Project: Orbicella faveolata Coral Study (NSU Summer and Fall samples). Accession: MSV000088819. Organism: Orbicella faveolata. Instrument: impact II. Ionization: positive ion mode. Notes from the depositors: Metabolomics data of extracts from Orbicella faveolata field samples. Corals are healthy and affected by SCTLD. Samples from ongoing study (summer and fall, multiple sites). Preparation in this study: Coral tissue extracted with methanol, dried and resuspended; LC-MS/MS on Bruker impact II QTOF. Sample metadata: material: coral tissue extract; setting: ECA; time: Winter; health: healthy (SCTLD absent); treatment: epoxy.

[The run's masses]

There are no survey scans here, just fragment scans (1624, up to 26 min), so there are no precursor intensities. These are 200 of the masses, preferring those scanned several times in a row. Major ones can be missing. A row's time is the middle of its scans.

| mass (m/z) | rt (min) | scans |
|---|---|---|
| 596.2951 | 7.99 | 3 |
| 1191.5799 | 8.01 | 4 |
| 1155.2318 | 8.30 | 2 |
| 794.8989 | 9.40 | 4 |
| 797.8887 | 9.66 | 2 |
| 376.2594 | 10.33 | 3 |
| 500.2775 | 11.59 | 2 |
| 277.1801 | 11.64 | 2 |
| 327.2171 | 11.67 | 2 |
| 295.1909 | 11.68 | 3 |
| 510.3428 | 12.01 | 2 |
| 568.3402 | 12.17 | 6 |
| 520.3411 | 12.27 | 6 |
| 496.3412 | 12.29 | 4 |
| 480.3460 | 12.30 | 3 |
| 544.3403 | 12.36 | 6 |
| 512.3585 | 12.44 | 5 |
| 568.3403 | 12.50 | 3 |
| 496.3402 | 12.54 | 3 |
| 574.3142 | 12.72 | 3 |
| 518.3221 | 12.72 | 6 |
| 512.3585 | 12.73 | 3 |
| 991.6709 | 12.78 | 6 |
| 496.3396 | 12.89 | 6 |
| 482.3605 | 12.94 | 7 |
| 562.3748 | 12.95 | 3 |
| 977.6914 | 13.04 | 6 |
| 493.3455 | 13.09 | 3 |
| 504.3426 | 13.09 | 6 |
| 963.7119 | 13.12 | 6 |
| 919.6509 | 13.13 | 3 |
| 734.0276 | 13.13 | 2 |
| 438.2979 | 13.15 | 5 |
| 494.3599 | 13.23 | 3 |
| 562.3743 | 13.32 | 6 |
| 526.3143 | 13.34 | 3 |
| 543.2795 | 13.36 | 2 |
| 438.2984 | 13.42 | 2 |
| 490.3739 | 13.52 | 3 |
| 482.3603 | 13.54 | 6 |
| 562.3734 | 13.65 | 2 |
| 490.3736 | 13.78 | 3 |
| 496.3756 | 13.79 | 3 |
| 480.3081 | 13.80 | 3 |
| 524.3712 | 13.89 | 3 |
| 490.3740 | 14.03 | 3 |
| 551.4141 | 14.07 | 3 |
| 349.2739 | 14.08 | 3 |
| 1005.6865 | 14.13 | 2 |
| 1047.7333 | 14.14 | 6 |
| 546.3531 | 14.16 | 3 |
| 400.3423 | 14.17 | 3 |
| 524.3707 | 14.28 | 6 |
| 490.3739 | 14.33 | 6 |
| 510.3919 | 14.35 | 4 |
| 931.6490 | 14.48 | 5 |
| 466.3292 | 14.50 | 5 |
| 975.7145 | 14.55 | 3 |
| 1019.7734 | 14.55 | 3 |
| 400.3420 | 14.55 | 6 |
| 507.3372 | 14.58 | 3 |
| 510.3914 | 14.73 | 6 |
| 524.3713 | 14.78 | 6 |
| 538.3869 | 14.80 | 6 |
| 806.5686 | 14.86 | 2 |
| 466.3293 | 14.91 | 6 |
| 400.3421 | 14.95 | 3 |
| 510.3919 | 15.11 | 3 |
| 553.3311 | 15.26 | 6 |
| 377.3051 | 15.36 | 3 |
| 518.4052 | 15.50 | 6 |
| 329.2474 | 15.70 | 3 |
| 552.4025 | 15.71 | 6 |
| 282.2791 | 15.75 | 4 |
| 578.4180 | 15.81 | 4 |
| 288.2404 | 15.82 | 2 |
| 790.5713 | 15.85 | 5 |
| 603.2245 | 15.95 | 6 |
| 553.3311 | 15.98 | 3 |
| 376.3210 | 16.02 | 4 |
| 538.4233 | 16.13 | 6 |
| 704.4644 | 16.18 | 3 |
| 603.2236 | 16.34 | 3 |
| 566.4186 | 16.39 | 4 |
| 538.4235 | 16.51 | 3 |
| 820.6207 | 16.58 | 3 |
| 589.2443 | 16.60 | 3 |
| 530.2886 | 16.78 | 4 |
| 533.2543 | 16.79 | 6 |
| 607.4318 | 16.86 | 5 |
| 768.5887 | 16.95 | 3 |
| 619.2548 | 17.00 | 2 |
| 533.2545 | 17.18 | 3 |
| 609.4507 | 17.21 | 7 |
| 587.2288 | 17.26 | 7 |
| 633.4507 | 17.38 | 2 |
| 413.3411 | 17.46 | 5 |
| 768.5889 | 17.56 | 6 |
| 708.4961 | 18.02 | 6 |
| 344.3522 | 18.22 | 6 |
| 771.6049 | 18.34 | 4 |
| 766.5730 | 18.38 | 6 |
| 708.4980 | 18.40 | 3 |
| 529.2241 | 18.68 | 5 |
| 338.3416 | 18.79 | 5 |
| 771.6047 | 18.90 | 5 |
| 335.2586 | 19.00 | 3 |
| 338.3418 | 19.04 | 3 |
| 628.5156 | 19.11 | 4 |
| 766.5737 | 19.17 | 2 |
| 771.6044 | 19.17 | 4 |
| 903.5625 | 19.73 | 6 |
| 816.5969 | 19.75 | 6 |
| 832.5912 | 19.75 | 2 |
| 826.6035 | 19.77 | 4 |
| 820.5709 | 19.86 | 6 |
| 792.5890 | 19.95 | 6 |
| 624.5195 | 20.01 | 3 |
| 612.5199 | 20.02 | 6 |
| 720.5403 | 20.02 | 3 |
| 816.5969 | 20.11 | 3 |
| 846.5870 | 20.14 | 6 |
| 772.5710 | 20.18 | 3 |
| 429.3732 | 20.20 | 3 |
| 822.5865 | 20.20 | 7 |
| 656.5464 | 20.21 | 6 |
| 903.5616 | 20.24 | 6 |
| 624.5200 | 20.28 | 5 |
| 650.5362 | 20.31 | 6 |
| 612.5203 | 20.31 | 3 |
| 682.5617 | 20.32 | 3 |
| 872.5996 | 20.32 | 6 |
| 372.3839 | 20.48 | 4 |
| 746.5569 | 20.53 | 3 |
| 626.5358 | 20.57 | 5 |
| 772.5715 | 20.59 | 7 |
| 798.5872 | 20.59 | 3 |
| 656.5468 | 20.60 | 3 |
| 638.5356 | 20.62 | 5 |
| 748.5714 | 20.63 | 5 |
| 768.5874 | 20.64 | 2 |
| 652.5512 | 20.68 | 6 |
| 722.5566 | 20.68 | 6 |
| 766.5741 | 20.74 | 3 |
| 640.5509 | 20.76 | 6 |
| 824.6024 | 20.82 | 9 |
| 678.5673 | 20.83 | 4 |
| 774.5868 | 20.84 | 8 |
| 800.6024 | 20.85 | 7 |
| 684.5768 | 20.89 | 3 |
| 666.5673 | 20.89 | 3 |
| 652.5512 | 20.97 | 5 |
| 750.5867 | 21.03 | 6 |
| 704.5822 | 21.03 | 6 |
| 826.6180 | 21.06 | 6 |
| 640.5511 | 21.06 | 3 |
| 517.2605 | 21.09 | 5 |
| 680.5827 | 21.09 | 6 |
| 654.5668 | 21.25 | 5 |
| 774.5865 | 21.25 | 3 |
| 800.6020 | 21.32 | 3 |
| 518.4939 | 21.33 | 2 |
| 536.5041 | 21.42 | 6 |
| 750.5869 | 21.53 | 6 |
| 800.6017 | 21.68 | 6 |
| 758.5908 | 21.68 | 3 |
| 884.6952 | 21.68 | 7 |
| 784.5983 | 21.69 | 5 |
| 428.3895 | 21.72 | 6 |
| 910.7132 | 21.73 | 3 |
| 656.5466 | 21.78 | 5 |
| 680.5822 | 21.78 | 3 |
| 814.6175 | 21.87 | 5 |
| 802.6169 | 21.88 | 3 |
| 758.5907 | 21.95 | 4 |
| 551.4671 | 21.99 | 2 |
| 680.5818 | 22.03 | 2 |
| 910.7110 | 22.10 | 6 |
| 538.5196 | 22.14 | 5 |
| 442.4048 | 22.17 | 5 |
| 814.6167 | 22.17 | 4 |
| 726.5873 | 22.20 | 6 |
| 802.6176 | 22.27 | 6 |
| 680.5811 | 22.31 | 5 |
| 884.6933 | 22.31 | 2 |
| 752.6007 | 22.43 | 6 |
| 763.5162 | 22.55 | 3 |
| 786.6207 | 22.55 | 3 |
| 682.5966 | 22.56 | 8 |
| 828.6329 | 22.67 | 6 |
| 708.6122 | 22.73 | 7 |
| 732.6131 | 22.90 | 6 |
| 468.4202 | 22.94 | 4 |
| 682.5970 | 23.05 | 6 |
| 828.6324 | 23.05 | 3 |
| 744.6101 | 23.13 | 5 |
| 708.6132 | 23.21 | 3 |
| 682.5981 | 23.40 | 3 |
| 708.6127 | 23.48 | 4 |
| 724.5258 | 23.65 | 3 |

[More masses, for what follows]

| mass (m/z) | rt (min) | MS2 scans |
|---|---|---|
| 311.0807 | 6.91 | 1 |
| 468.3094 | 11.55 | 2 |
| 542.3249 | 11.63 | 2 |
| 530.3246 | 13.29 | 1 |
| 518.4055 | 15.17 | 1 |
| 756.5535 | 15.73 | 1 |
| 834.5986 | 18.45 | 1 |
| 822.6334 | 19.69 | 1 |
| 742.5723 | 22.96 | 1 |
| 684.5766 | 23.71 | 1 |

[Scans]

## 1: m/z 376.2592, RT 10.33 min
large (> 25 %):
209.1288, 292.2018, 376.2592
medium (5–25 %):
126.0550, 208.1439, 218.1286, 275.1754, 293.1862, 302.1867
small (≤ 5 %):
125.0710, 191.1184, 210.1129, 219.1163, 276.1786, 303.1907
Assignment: [M+H]+ of C21H33N3O3, probably CC(C)(C)C(=O)Nc1cc(NC(=O)C(C)(C)C)cc(NC(=O)C(C)(C)C)c1. Estimated probability 0.71.
Possible structures for C21H33N3O3 [M+H]+ (probability):
- CC(C)(C)C(=O)Nc1cc(NC(=O)C(C)(C)C)cc(NC(=O)C(C)(C)C)c1, p=0.71
- something else, p=0.29
Assigned peaks:
- 125.0710 C6H9N2O+
- 126.0550 C6H8NO2+
- 191.1184 C11H15N2O+
- 208.1439 C11H18N3O+
- 209.1288 C11H17N2O2+
- 210.1129 C11H16NO3+
- 218.1286 C12H16N3O+
- 275.1754 C16H23N2O2+
- 292.2018 C16H26N3O2+ (C5H8O lost)
- 293.1862 C16H25N2O3+ (C5H9N lost)
- 302.1867 C17H24N3O2+ (C4H10O lost)
- 376.2592 C21H34N3O3+ (precursor)

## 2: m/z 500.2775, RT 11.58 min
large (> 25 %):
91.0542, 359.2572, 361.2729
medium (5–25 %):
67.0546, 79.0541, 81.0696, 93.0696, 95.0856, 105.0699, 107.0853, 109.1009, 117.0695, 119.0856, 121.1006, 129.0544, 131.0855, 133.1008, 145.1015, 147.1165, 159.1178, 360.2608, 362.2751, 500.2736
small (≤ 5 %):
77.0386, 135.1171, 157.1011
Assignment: [M+H]+ of LPE 20:5, C25H42NO7P (rule-based lipid annotation).
Assigned peaks:
- 67.0546 C5H7+
- 77.0386 C6H5+
- 79.0541 C6H7+
- 81.0696 C6H9+
- 91.0542 C7H7+
- 93.0696 C7H9+
- 95.0856 C7H11+
- 105.0699 C8H9+
- 107.0853 C8H11+
- 109.1009 C8H13+
- 117.0695 C9H9+
- 119.0856 C9H11+
- 121.1006 C9H13+
- 129.0544 C6H9O3+
- 131.0855 C10H11+
- 133.1008 C10H13+
- 135.1171 C10H15+
- 145.1015 C11H13+
- 147.1165 C11H15+
- 157.1011 C12H13+
- 359.2572 C23H35O3+
- 361.2729 C23H37O3+
- 500.2736 C25H43NO7P+ (precursor)

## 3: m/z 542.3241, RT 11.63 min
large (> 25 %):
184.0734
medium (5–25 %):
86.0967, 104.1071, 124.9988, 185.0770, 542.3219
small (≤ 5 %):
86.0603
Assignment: Lipid: LPC 20:5 (C28H48NO7P, [M+H]+).
Assigned peaks:
- 86.0603 C4H8NO+
- 86.0967 C5H12N+
- 104.1071 C5H14NO+
- 124.9988 C2H6O4P+
- 542.3219 C28H49NO7P+ (precursor)

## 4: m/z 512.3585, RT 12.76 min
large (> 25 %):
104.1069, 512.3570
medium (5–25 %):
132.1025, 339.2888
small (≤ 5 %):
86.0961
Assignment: Tentatively LDGCC 18:3, CCC=CCC=CCC=CCCCCCCCC(=O)OCC(O)COC(OCC[N+](C)(C)C)C(=O)[O-] or a related isomer (C28H49NO7, [M+H]+). A better scan would help confirm this. Estimated probability 0.66.
Assigned peaks:
- 86.0961 C5H12N+
- 104.1069 C5H14NO+
- 132.1025 C6H14NO2+
- 339.2888 C21H39O3+
- 512.3570 C28H50NO7+ (precursor)

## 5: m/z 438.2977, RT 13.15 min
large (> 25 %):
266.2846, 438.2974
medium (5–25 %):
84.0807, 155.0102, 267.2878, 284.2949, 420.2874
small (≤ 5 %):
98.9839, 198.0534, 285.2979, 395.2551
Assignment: Lipid LPE O-16:1 (C21H44NO6P, [M+H]+), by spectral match.
Assigned peaks:
- 84.0807 C5H10N+
- 98.9839 H4O4P+
- 155.0102 C3H8O5P+
- 198.0534 C5H13NO5P+
- 266.2846 C18H36N+
- 284.2949 C18H38NO+
- 420.2874 C21H43NO5P+ (H2O lost)
- 438.2974 C21H45NO6P+ (precursor)

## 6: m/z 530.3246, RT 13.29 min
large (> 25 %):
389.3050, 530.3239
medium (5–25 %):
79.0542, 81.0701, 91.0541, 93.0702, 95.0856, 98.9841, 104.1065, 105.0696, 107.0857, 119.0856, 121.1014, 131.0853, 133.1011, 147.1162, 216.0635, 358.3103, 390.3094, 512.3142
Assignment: Lipid: LPE 22:4 (C27H48NO7P, [M+H]+).
Assigned peaks:
- 79.0542 C6H7+
- 81.0701 C6H9+
- 91.0541 C7H7+
- 93.0702 C7H9+
- 95.0856 C7H11+
- 98.9841 H4O4P+
- 105.0696 C8H9+
- 107.0857 C8H11+
- 119.0856 C9H11+
- 121.1014 C9H13+
- 131.0853 C10H11+
- 133.1011 C10H13+
- 147.1162 C11H15+
- 216.0635 C5H15NO6P+
- 358.3103 C24H40NO+
- 389.3050 C25H41O3+
- 512.3142 C27H47NO6P+ (H2O lost)
- 530.3239 C27H49NO7P+ (precursor)

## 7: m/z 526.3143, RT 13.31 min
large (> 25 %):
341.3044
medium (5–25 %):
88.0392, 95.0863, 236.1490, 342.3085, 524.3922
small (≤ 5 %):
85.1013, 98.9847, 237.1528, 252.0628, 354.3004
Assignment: Probably LPS 18:0, C24H48NO9P, as [M+H]+. Estimated probability 0.88.
Assigned peaks:
- 85.1013 C6H13+
- 88.0392 C3H6NO2+
- 95.0863 C7H11+
- 98.9847 H4O4P+
- 236.1490 C10H22NO5+
- 252.0628 C8H15NO6P+
- 341.3044 C21H41O3+
- 354.3004 C21H40NO3+

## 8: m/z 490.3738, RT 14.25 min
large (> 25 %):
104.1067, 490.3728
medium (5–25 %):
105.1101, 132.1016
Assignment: Likely LDGCC 16:0, CCCCCCCCCCCCCCCC(=O)OCC(O)COC(OCC[N+](C)(C)C)C(=O)[O-] or a close isomer (C26H51NO7, [M+H]+). Estimated probability 0.84.
Assigned peaks:
- 104.1067 C5H14NO+
- 132.1016 C6H14NO2+
- 490.3728 C26H52NO7+ (precursor)

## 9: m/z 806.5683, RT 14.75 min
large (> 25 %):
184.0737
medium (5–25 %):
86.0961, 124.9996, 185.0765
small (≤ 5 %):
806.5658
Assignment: [M+H]+ of PC 38:6, C46H80NO8P (rule-based lipid annotation).
Assigned peaks:
- 86.0961 C5H12N+
- 124.9996 C2H6O4P+
- 806.5658 C46H81NO8P+ (precursor)

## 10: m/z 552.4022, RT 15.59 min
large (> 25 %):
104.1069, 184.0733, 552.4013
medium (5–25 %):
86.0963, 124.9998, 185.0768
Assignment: lysophosphatidylcholine; LPC 20:0; C28H58NO7P; [M+H]+.
Assigned peaks:
- 86.0963 C5H12N+
- 104.1069 C5H14NO+
- 124.9998 C2H6O4P+
- 552.4013 C28H59NO7P+ (precursor)

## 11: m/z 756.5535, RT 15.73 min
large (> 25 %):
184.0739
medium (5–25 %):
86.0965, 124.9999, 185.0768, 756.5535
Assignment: phosphatidylcholine; PC 34:3; C42H78NO8P; [M+H]+.
Assigned peaks:
- 86.0965 C5H12N+
- 124.9999 C2H6O4P+
- 756.5535 C42H79NO8P+ (precursor)

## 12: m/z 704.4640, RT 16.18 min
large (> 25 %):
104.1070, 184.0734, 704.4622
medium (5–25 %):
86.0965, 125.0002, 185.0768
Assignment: Level 3: PC O-32:8 | C40H66NO7P | [M+H]+.
Assigned peaks:
- 86.0965 C5H12N+
- 104.1070 C5H14NO+
- 125.0002 C2H6O4P+
- 704.4622 C40H67NO7P+ (precursor)

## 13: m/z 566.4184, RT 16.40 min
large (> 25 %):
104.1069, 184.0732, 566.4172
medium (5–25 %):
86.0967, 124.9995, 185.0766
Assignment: [M+H]+ of LPC 21:0, C29H60NO7P (rule-based lipid annotation).
Assigned peaks:
- 86.0967 C5H12N+
- 104.1069 C5H14NO+
- 124.9995 C2H6O4P+
- 566.4172 C29H61NO7P+ (precursor)

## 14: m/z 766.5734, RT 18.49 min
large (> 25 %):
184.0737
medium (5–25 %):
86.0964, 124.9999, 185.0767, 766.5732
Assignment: ether phosphatidylcholine; PC O-36:5; C44H80NO7P; [M+H]+.
Assigned peaks:
- 86.0964 C5H12N+
- 124.9999 C2H6O4P+
- 766.5732 C44H81NO7P+ (precursor)

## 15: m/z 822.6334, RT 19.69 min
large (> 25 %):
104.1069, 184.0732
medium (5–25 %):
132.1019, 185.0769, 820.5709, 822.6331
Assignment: ether phosphatidylcholine; PC O-40:5; C48H88NO7P; [M+H]+.
Assigned peaks:
- 104.1069 C5H14NO+
- 132.1019 C6H14NO2+
- 822.6331 C48H89NO7P+ (precursor)

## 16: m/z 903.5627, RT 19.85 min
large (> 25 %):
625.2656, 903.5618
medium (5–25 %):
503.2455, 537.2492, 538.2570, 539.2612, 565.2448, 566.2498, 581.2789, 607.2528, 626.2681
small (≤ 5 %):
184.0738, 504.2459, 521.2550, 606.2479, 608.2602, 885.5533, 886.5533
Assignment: Tentatively C=Cc1c(C)c2cc3nc(c4c5nc(cc6[nH]c(cc1[nH]2)c(C)c6CC)C(C)=C5C(=O)OC4(O)C(=O)OC)C(CCC(=O)OCC=C(C)CCCC(C)CCCC(C)CCCC(C)C)C3C or a related isomer (C55H74N4O7, [M+H]+). Estimated probability 0.58. Class: Tetrapyrroles and derivatives. A better scan would help confirm this.
Assigned peaks:
- 537.2492 C32H33N4O4+
- 538.2570 C34H36NO5+
- 565.2448 C33H33N4O5+
- 581.2789 C36H39NO6+•
- 606.2479 C37H36NO7+
- 607.2528 C35H35N4O6+
- 608.2602 C35H36N4O6+•
- 625.2656 C35H37N4O7+
- 885.5533 C55H73N4O6+ (H2O lost)
- 903.5618 C55H75N4O7+ (precursor)

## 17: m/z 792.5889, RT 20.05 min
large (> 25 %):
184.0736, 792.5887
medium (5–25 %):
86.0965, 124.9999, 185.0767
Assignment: Level 3: PC O-38:6 | C46H82NO7P | [M+H]+.
Assigned peaks:
- 86.0965 C5H12N+
- 124.9999 C2H6O4P+
- 792.5887 C46H83NO7P+ (precursor)

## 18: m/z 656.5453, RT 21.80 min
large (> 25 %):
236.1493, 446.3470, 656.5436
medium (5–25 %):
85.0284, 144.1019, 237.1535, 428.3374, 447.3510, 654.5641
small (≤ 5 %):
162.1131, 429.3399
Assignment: DGTS or DGTA betaine lipid; DGTS 28:0; C38H73NO7; [M+H]+.
Assigned peaks:
- 85.0284 C4H5O2+
- 144.1019 C7H14NO2+
- 162.1131 C7H16NO3+
- 236.1493 C10H22NO5+
- 428.3374 C24H46NO5+
- 446.3470 C24H48NO6+
- 656.5436 C38H74NO7+ (precursor)

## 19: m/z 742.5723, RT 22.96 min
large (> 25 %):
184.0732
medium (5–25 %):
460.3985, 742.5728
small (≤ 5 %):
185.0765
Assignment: Level 3: PC O-34:3 | C42H80NO7P | [M+H]+. Only the total of carbons and double bonds is known.

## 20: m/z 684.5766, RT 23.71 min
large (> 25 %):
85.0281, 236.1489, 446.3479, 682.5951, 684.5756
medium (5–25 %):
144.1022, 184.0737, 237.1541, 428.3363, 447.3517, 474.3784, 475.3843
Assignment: DGTS 30:0, C40H77NO7, [M+H]+; DGTS or DGTA betaine lipid by its class-specific fragments.
Assigned peaks:
- 85.0281 C4H5O2+
- 144.1022 C7H14NO2+
- 236.1489 C10H22NO5+
- 428.3363 C24H46NO5+
- 446.3479 C24H48NO6+
- 474.3784 C26H52NO6+
- 684.5756 C40H78NO7+ (precursor)

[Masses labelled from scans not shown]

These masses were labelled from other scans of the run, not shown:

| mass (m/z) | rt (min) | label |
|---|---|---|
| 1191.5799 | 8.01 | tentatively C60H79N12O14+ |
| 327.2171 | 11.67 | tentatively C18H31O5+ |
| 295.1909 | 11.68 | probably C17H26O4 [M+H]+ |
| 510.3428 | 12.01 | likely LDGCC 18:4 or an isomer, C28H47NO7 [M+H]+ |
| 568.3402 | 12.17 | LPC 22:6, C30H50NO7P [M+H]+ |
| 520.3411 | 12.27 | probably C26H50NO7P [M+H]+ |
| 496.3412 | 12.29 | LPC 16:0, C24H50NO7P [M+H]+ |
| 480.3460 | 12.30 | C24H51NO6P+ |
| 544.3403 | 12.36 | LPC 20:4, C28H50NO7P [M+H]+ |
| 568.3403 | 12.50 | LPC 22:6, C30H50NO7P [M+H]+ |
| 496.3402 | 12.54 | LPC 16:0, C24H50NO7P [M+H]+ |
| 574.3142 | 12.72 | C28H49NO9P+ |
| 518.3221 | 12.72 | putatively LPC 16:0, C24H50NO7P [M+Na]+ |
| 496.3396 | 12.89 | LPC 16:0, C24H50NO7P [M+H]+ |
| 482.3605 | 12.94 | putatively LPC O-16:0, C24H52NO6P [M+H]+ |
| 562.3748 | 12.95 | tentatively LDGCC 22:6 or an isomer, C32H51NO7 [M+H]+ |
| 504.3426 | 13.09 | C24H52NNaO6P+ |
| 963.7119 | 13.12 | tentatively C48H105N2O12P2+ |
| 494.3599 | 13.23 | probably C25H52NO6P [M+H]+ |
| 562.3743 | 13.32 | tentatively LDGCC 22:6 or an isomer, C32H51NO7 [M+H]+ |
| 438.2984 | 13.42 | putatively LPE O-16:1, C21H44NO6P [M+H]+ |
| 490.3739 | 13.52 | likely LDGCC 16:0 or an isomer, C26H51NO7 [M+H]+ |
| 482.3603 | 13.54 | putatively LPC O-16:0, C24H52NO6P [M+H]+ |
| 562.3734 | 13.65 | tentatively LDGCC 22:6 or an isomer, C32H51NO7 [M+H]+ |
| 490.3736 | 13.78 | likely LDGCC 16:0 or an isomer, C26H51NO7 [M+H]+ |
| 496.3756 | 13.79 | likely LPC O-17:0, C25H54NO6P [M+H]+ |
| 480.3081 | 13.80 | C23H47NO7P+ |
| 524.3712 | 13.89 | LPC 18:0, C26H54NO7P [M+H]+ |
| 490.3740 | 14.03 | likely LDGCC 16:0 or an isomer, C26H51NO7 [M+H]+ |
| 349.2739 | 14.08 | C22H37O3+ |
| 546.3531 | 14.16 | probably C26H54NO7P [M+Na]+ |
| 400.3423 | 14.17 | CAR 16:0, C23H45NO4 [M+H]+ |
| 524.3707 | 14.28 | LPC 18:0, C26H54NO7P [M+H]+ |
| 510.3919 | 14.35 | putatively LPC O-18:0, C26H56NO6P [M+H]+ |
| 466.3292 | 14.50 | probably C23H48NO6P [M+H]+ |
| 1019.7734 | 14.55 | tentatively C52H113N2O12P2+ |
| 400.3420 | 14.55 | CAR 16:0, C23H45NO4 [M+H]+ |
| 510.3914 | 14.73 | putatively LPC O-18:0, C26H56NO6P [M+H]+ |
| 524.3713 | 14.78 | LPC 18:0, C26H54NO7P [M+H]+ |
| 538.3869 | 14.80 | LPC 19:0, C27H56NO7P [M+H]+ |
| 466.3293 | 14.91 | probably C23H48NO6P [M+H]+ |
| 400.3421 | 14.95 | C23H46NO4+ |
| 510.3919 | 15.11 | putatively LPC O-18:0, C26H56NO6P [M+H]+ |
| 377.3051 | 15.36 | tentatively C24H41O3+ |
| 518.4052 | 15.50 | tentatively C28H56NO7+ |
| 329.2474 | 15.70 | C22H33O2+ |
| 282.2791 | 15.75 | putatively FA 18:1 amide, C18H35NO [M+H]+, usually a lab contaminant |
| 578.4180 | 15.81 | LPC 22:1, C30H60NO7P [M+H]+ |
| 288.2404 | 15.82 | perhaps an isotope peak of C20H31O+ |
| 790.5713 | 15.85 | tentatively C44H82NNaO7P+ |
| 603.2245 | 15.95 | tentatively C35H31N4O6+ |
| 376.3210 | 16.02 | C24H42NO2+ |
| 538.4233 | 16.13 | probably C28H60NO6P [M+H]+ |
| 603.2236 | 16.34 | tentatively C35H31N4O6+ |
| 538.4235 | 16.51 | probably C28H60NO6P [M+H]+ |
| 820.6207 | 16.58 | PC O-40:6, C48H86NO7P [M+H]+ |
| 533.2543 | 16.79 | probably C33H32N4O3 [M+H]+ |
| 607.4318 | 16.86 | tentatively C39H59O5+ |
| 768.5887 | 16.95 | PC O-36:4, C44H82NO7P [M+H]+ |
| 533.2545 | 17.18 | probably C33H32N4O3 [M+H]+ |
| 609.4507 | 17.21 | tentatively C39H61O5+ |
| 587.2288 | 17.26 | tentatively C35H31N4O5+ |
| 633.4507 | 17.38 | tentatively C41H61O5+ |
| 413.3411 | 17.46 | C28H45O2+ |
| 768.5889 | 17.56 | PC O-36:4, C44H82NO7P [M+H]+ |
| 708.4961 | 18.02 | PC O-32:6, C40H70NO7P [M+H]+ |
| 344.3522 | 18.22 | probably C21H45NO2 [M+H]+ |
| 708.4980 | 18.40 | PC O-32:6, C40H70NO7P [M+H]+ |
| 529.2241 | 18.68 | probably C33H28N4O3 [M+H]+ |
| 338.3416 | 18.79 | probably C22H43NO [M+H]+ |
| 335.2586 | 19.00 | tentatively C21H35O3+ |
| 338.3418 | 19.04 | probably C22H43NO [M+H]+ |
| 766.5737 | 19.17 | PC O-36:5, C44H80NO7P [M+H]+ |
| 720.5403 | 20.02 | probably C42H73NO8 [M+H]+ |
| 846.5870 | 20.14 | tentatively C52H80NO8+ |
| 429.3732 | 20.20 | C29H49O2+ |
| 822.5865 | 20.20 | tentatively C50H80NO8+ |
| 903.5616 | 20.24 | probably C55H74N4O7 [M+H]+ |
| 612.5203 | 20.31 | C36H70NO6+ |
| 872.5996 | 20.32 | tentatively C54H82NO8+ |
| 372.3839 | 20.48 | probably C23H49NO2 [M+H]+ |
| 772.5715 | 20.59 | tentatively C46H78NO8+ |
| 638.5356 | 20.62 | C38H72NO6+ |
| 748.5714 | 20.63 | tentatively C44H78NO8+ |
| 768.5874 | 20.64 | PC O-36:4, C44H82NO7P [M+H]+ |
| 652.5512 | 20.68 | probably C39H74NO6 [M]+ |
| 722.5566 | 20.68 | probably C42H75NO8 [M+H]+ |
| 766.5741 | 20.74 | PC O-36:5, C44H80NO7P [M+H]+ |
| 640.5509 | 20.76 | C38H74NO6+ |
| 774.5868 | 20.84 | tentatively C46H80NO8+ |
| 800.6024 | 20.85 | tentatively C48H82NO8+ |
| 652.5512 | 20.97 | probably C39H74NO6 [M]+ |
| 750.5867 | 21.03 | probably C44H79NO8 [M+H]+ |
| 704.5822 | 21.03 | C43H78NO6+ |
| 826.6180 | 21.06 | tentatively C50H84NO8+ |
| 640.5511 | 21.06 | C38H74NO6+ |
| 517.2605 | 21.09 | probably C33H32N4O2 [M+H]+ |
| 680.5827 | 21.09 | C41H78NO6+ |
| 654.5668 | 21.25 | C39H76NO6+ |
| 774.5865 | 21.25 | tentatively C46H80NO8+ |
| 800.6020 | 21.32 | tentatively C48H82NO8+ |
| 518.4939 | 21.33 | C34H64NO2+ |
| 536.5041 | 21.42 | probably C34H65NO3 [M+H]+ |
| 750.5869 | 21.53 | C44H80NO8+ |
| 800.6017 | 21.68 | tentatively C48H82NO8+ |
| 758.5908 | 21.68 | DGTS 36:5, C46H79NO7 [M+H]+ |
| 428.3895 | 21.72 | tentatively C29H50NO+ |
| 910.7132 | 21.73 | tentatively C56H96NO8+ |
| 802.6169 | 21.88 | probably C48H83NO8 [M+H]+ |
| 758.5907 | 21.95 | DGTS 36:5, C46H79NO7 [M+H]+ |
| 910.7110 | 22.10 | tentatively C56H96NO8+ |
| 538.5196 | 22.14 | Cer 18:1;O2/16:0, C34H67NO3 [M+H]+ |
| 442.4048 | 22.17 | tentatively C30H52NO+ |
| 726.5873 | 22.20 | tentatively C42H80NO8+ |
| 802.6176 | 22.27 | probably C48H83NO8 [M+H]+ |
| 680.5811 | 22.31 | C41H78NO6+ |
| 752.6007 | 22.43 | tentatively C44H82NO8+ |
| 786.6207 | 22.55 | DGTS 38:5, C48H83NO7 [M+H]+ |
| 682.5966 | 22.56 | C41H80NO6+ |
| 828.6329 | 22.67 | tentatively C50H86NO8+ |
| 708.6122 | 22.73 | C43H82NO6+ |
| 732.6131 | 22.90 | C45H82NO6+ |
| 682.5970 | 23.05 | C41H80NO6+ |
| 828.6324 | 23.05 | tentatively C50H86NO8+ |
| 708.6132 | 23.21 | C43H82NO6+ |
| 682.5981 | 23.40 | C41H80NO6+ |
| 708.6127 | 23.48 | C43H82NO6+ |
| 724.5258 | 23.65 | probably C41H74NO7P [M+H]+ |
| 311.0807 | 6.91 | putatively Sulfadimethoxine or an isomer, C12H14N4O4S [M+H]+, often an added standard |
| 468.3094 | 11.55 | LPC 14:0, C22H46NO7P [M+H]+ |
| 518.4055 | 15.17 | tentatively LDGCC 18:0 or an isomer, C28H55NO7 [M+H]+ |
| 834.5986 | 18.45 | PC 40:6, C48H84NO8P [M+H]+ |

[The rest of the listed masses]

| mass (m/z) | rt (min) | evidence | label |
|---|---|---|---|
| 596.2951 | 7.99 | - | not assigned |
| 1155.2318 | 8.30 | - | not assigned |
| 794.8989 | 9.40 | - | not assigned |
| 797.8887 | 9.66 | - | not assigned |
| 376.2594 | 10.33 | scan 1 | likely CC(C)(C)C(=O)Nc1cc(NC(=O)C(C)(C)C)cc(NC(=O)C(C)(C)C)c1, C21H33N3O3 [M+H]+, usually a lab contaminant |
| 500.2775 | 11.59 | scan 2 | LPE 20:5, C25H42NO7P [M+H]+ |
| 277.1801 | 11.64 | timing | probably [M+H-H2O]+ of the molecule that gives 295.1909 (C17H26O4) |
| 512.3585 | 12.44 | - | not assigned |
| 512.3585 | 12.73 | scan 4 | tentatively LDGCC 18:3 or an isomer, C28H49NO7 [M+H]+ |
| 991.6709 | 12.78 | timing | probably [2M+H]+ of the molecule that gives 518.3221 (putatively LPC 16:0) |
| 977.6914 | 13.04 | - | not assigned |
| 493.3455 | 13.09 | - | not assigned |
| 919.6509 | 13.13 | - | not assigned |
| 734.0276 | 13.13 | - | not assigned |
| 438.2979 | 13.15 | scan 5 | putatively LPE O-16:1, C21H44NO6P [M+H]+ |
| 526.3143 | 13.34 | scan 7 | likely LPS 18:0, C24H48NO9P [M+H]+ |
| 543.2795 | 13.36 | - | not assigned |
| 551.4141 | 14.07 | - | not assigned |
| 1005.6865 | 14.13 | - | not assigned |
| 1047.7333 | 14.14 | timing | probably [2M+H]+ of the molecule that gives 546.3531 (C26H54NO7P) |
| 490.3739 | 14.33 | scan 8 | likely LDGCC 16:0 or an isomer, C26H51NO7 [M+H]+ |
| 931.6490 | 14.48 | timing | probably [2M+H]+ of the molecule that gives 466.3292 (C23H48NO6P) |
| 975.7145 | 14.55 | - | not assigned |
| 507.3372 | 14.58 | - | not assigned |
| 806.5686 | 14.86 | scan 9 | PC 38:6, C46H80NO8P [M+H]+ |
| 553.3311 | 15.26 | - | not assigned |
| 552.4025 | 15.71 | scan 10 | LPC 20:0, C28H58NO7P [M+H]+ |
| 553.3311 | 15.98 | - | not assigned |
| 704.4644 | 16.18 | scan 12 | PC O-32:8, C40H66NO7P [M+H]+ |
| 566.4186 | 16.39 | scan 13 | LPC 21:0, C29H60NO7P [M+H]+ |
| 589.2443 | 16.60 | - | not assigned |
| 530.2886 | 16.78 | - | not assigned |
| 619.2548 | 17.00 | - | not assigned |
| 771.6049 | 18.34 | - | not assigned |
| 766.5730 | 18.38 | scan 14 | PC O-36:5, C44H80NO7P [M+H]+ |
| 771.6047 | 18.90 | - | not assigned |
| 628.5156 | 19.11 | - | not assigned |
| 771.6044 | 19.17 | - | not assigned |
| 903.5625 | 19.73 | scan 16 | tentatively C=Cc1c(C)c2cc3nc(c4c5nc(cc6[nH]c(cc1[nH]2)c(C)c6CC)C(C)=C5C(=O)OC4(O)C(=O)OC)C(CCC(=O)OCC=C(C)CCCC(C)CCCC(C)CCCC(C)C)C3C or an isomer, C55H74N4O7 [M+H]+ |
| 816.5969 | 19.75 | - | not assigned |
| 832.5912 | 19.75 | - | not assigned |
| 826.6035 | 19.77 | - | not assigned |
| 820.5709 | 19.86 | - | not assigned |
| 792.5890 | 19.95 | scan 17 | PC O-38:6, C46H82NO7P [M+H]+ |
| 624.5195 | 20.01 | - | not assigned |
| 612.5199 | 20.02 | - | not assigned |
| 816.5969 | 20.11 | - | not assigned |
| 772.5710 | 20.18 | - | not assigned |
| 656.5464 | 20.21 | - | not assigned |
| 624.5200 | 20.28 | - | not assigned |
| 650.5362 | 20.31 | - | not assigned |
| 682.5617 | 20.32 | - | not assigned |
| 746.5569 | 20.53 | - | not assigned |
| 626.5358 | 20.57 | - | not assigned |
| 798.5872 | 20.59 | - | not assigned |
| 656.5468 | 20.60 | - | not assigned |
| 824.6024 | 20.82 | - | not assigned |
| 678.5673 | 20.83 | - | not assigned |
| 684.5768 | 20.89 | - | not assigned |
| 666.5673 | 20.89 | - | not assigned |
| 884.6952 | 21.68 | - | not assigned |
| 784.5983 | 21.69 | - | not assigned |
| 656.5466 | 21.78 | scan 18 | DGTS 28:0, C38H73NO7 [M+H]+ |
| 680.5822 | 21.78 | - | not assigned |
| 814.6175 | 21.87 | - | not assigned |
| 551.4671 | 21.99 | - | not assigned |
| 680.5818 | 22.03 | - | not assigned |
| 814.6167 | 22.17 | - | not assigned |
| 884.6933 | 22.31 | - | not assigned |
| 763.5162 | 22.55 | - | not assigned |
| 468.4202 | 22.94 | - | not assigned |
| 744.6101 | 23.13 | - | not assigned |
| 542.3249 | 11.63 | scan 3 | LPC 20:5, C28H48NO7P [M+H]+ |
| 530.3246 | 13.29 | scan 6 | LPE 22:4, C27H48NO7P [M+H]+ |
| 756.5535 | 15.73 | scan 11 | PC 34:3, C42H78NO8P [M+H]+ |
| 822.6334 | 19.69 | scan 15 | PC O-40:5, C48H88NO7P [M+H]+ |
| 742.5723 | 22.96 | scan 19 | PC O-34:3, C42H80NO7P [M+H]+ |
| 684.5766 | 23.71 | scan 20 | DGTS 30:0, C40H77NO7 [M+H]+ |

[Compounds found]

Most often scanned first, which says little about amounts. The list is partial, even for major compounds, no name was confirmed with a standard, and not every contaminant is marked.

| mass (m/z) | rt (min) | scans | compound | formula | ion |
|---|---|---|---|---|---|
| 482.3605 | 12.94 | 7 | putatively LPC O-16:0 | C24H52NO6P | [M+H]+ |
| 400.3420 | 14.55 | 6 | CAR 16:0 | C23H45NO4 | [M+H]+ |
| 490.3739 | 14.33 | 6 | likely LDGCC 16:0 or an isomer | C26H51NO7 | [M+H]+ |
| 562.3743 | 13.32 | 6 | tentatively LDGCC 22:6 or an isomer | C32H51NO7 | [M+H]+ |
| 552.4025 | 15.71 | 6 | LPC 20:0 | C28H58NO7P | [M+H]+ |
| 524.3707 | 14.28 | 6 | LPC 18:0 | C26H54NO7P | [M+H]+ |
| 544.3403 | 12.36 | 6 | LPC 20:4 | C28H50NO7P | [M+H]+ |
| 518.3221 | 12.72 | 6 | putatively LPC 16:0 | C24H50NO7P | [M+Na]+ |
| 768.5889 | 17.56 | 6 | PC O-36:4 | C44H82NO7P | [M+H]+ |
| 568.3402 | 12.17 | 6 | LPC 22:6 | C30H50NO7P | [M+H]+ |
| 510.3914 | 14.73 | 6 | putatively LPC O-18:0 | C26H56NO6P | [M+H]+ |
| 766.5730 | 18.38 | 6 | PC O-36:5 | C44H80NO7P | [M+H]+ |
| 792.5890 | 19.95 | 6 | PC O-38:6 | C46H82NO7P | [M+H]+ |
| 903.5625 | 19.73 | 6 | tentatively C=Cc1c(C)c2cc3nc(c4c5nc(cc6[nH]c(cc1[nH]2)c(C)c6CC)C(C)=C5C(=O)OC4(O)C(=O)OC)C(CCC(=O)OCC=C(C)CCCC(C)CCCC(C)CCCC(C)C)C3C or an isomer | C55H74N4O7 | [M+H]+ |
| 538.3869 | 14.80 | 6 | LPC 19:0 | C27H56NO7P | [M+H]+ |
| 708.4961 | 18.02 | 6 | PC O-32:6 | C40H70NO7P | [M+H]+ |
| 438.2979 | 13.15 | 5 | putatively LPE O-16:1 | C21H44NO6P | [M+H]+ |
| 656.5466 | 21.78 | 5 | DGTS 28:0 | C38H73NO7 | [M+H]+ |
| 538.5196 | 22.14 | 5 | Cer 18:1;O2/16:0 | C34H67NO3 | [M+H]+ |
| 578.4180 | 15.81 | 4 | LPC 22:1 | C30H60NO7P | [M+H]+ |
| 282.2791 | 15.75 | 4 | putatively FA 18:1 amide, usually a lab contaminant | C18H35NO | [M+H]+ |
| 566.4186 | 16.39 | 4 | LPC 21:0 | C29H60NO7P | [M+H]+ |
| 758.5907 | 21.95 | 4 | DGTS 36:5 | C46H79NO7 | [M+H]+ |
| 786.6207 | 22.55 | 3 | DGTS 38:5 | C48H83NO7 | [M+H]+ |
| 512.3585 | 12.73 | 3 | tentatively LDGCC 18:3 or an isomer | C28H49NO7 | [M+H]+ |
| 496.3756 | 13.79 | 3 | likely LPC O-17:0 | C25H54NO6P | [M+H]+ |
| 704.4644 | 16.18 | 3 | PC O-32:8 | C40H66NO7P | [M+H]+ |
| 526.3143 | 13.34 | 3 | likely LPS 18:0 | C24H48NO9P | [M+H]+ |
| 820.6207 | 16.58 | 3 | PC O-40:6 | C48H86NO7P | [M+H]+ |
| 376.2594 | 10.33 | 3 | likely CC(C)(C)C(=O)Nc1cc(NC(=O)C(C)(C)C)cc(NC(=O)C(C)(C)C)c1, usually a lab contaminant | C21H33N3O3 | [M+H]+ |
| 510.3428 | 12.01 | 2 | likely LDGCC 18:4 or an isomer | C28H47NO7 | [M+H]+ |
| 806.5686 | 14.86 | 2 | PC 38:6 | C46H80NO8P | [M+H]+ |
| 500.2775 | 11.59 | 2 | LPE 20:5 | C25H42NO7P | [M+H]+ |
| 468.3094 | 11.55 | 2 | LPC 14:0 | C22H46NO7P | [M+H]+ |
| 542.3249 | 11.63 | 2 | LPC 20:5 | C28H48NO7P | [M+H]+ |
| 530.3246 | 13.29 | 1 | LPE 22:4 | C27H48NO7P | [M+H]+ |
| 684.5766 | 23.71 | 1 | DGTS 30:0 | C40H77NO7 | [M+H]+ |
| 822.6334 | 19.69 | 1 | PC O-40:5 | C48H88NO7P | [M+H]+ |
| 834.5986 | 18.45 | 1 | PC 40:6 | C48H84NO8P | [M+H]+ |
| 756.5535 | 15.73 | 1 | PC 34:3 | C42H78NO8P | [M+H]+ |
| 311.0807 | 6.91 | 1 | putatively Sulfadimethoxine or an isomer, often an added standard | C12H14N4O4S | [M+H]+ |
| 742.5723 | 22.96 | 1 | PC O-34:3 | C42H80NO7P | [M+H]+ |
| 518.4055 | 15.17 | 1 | tentatively LDGCC 18:0 or an isomer | C28H55NO7 | [M+H]+ |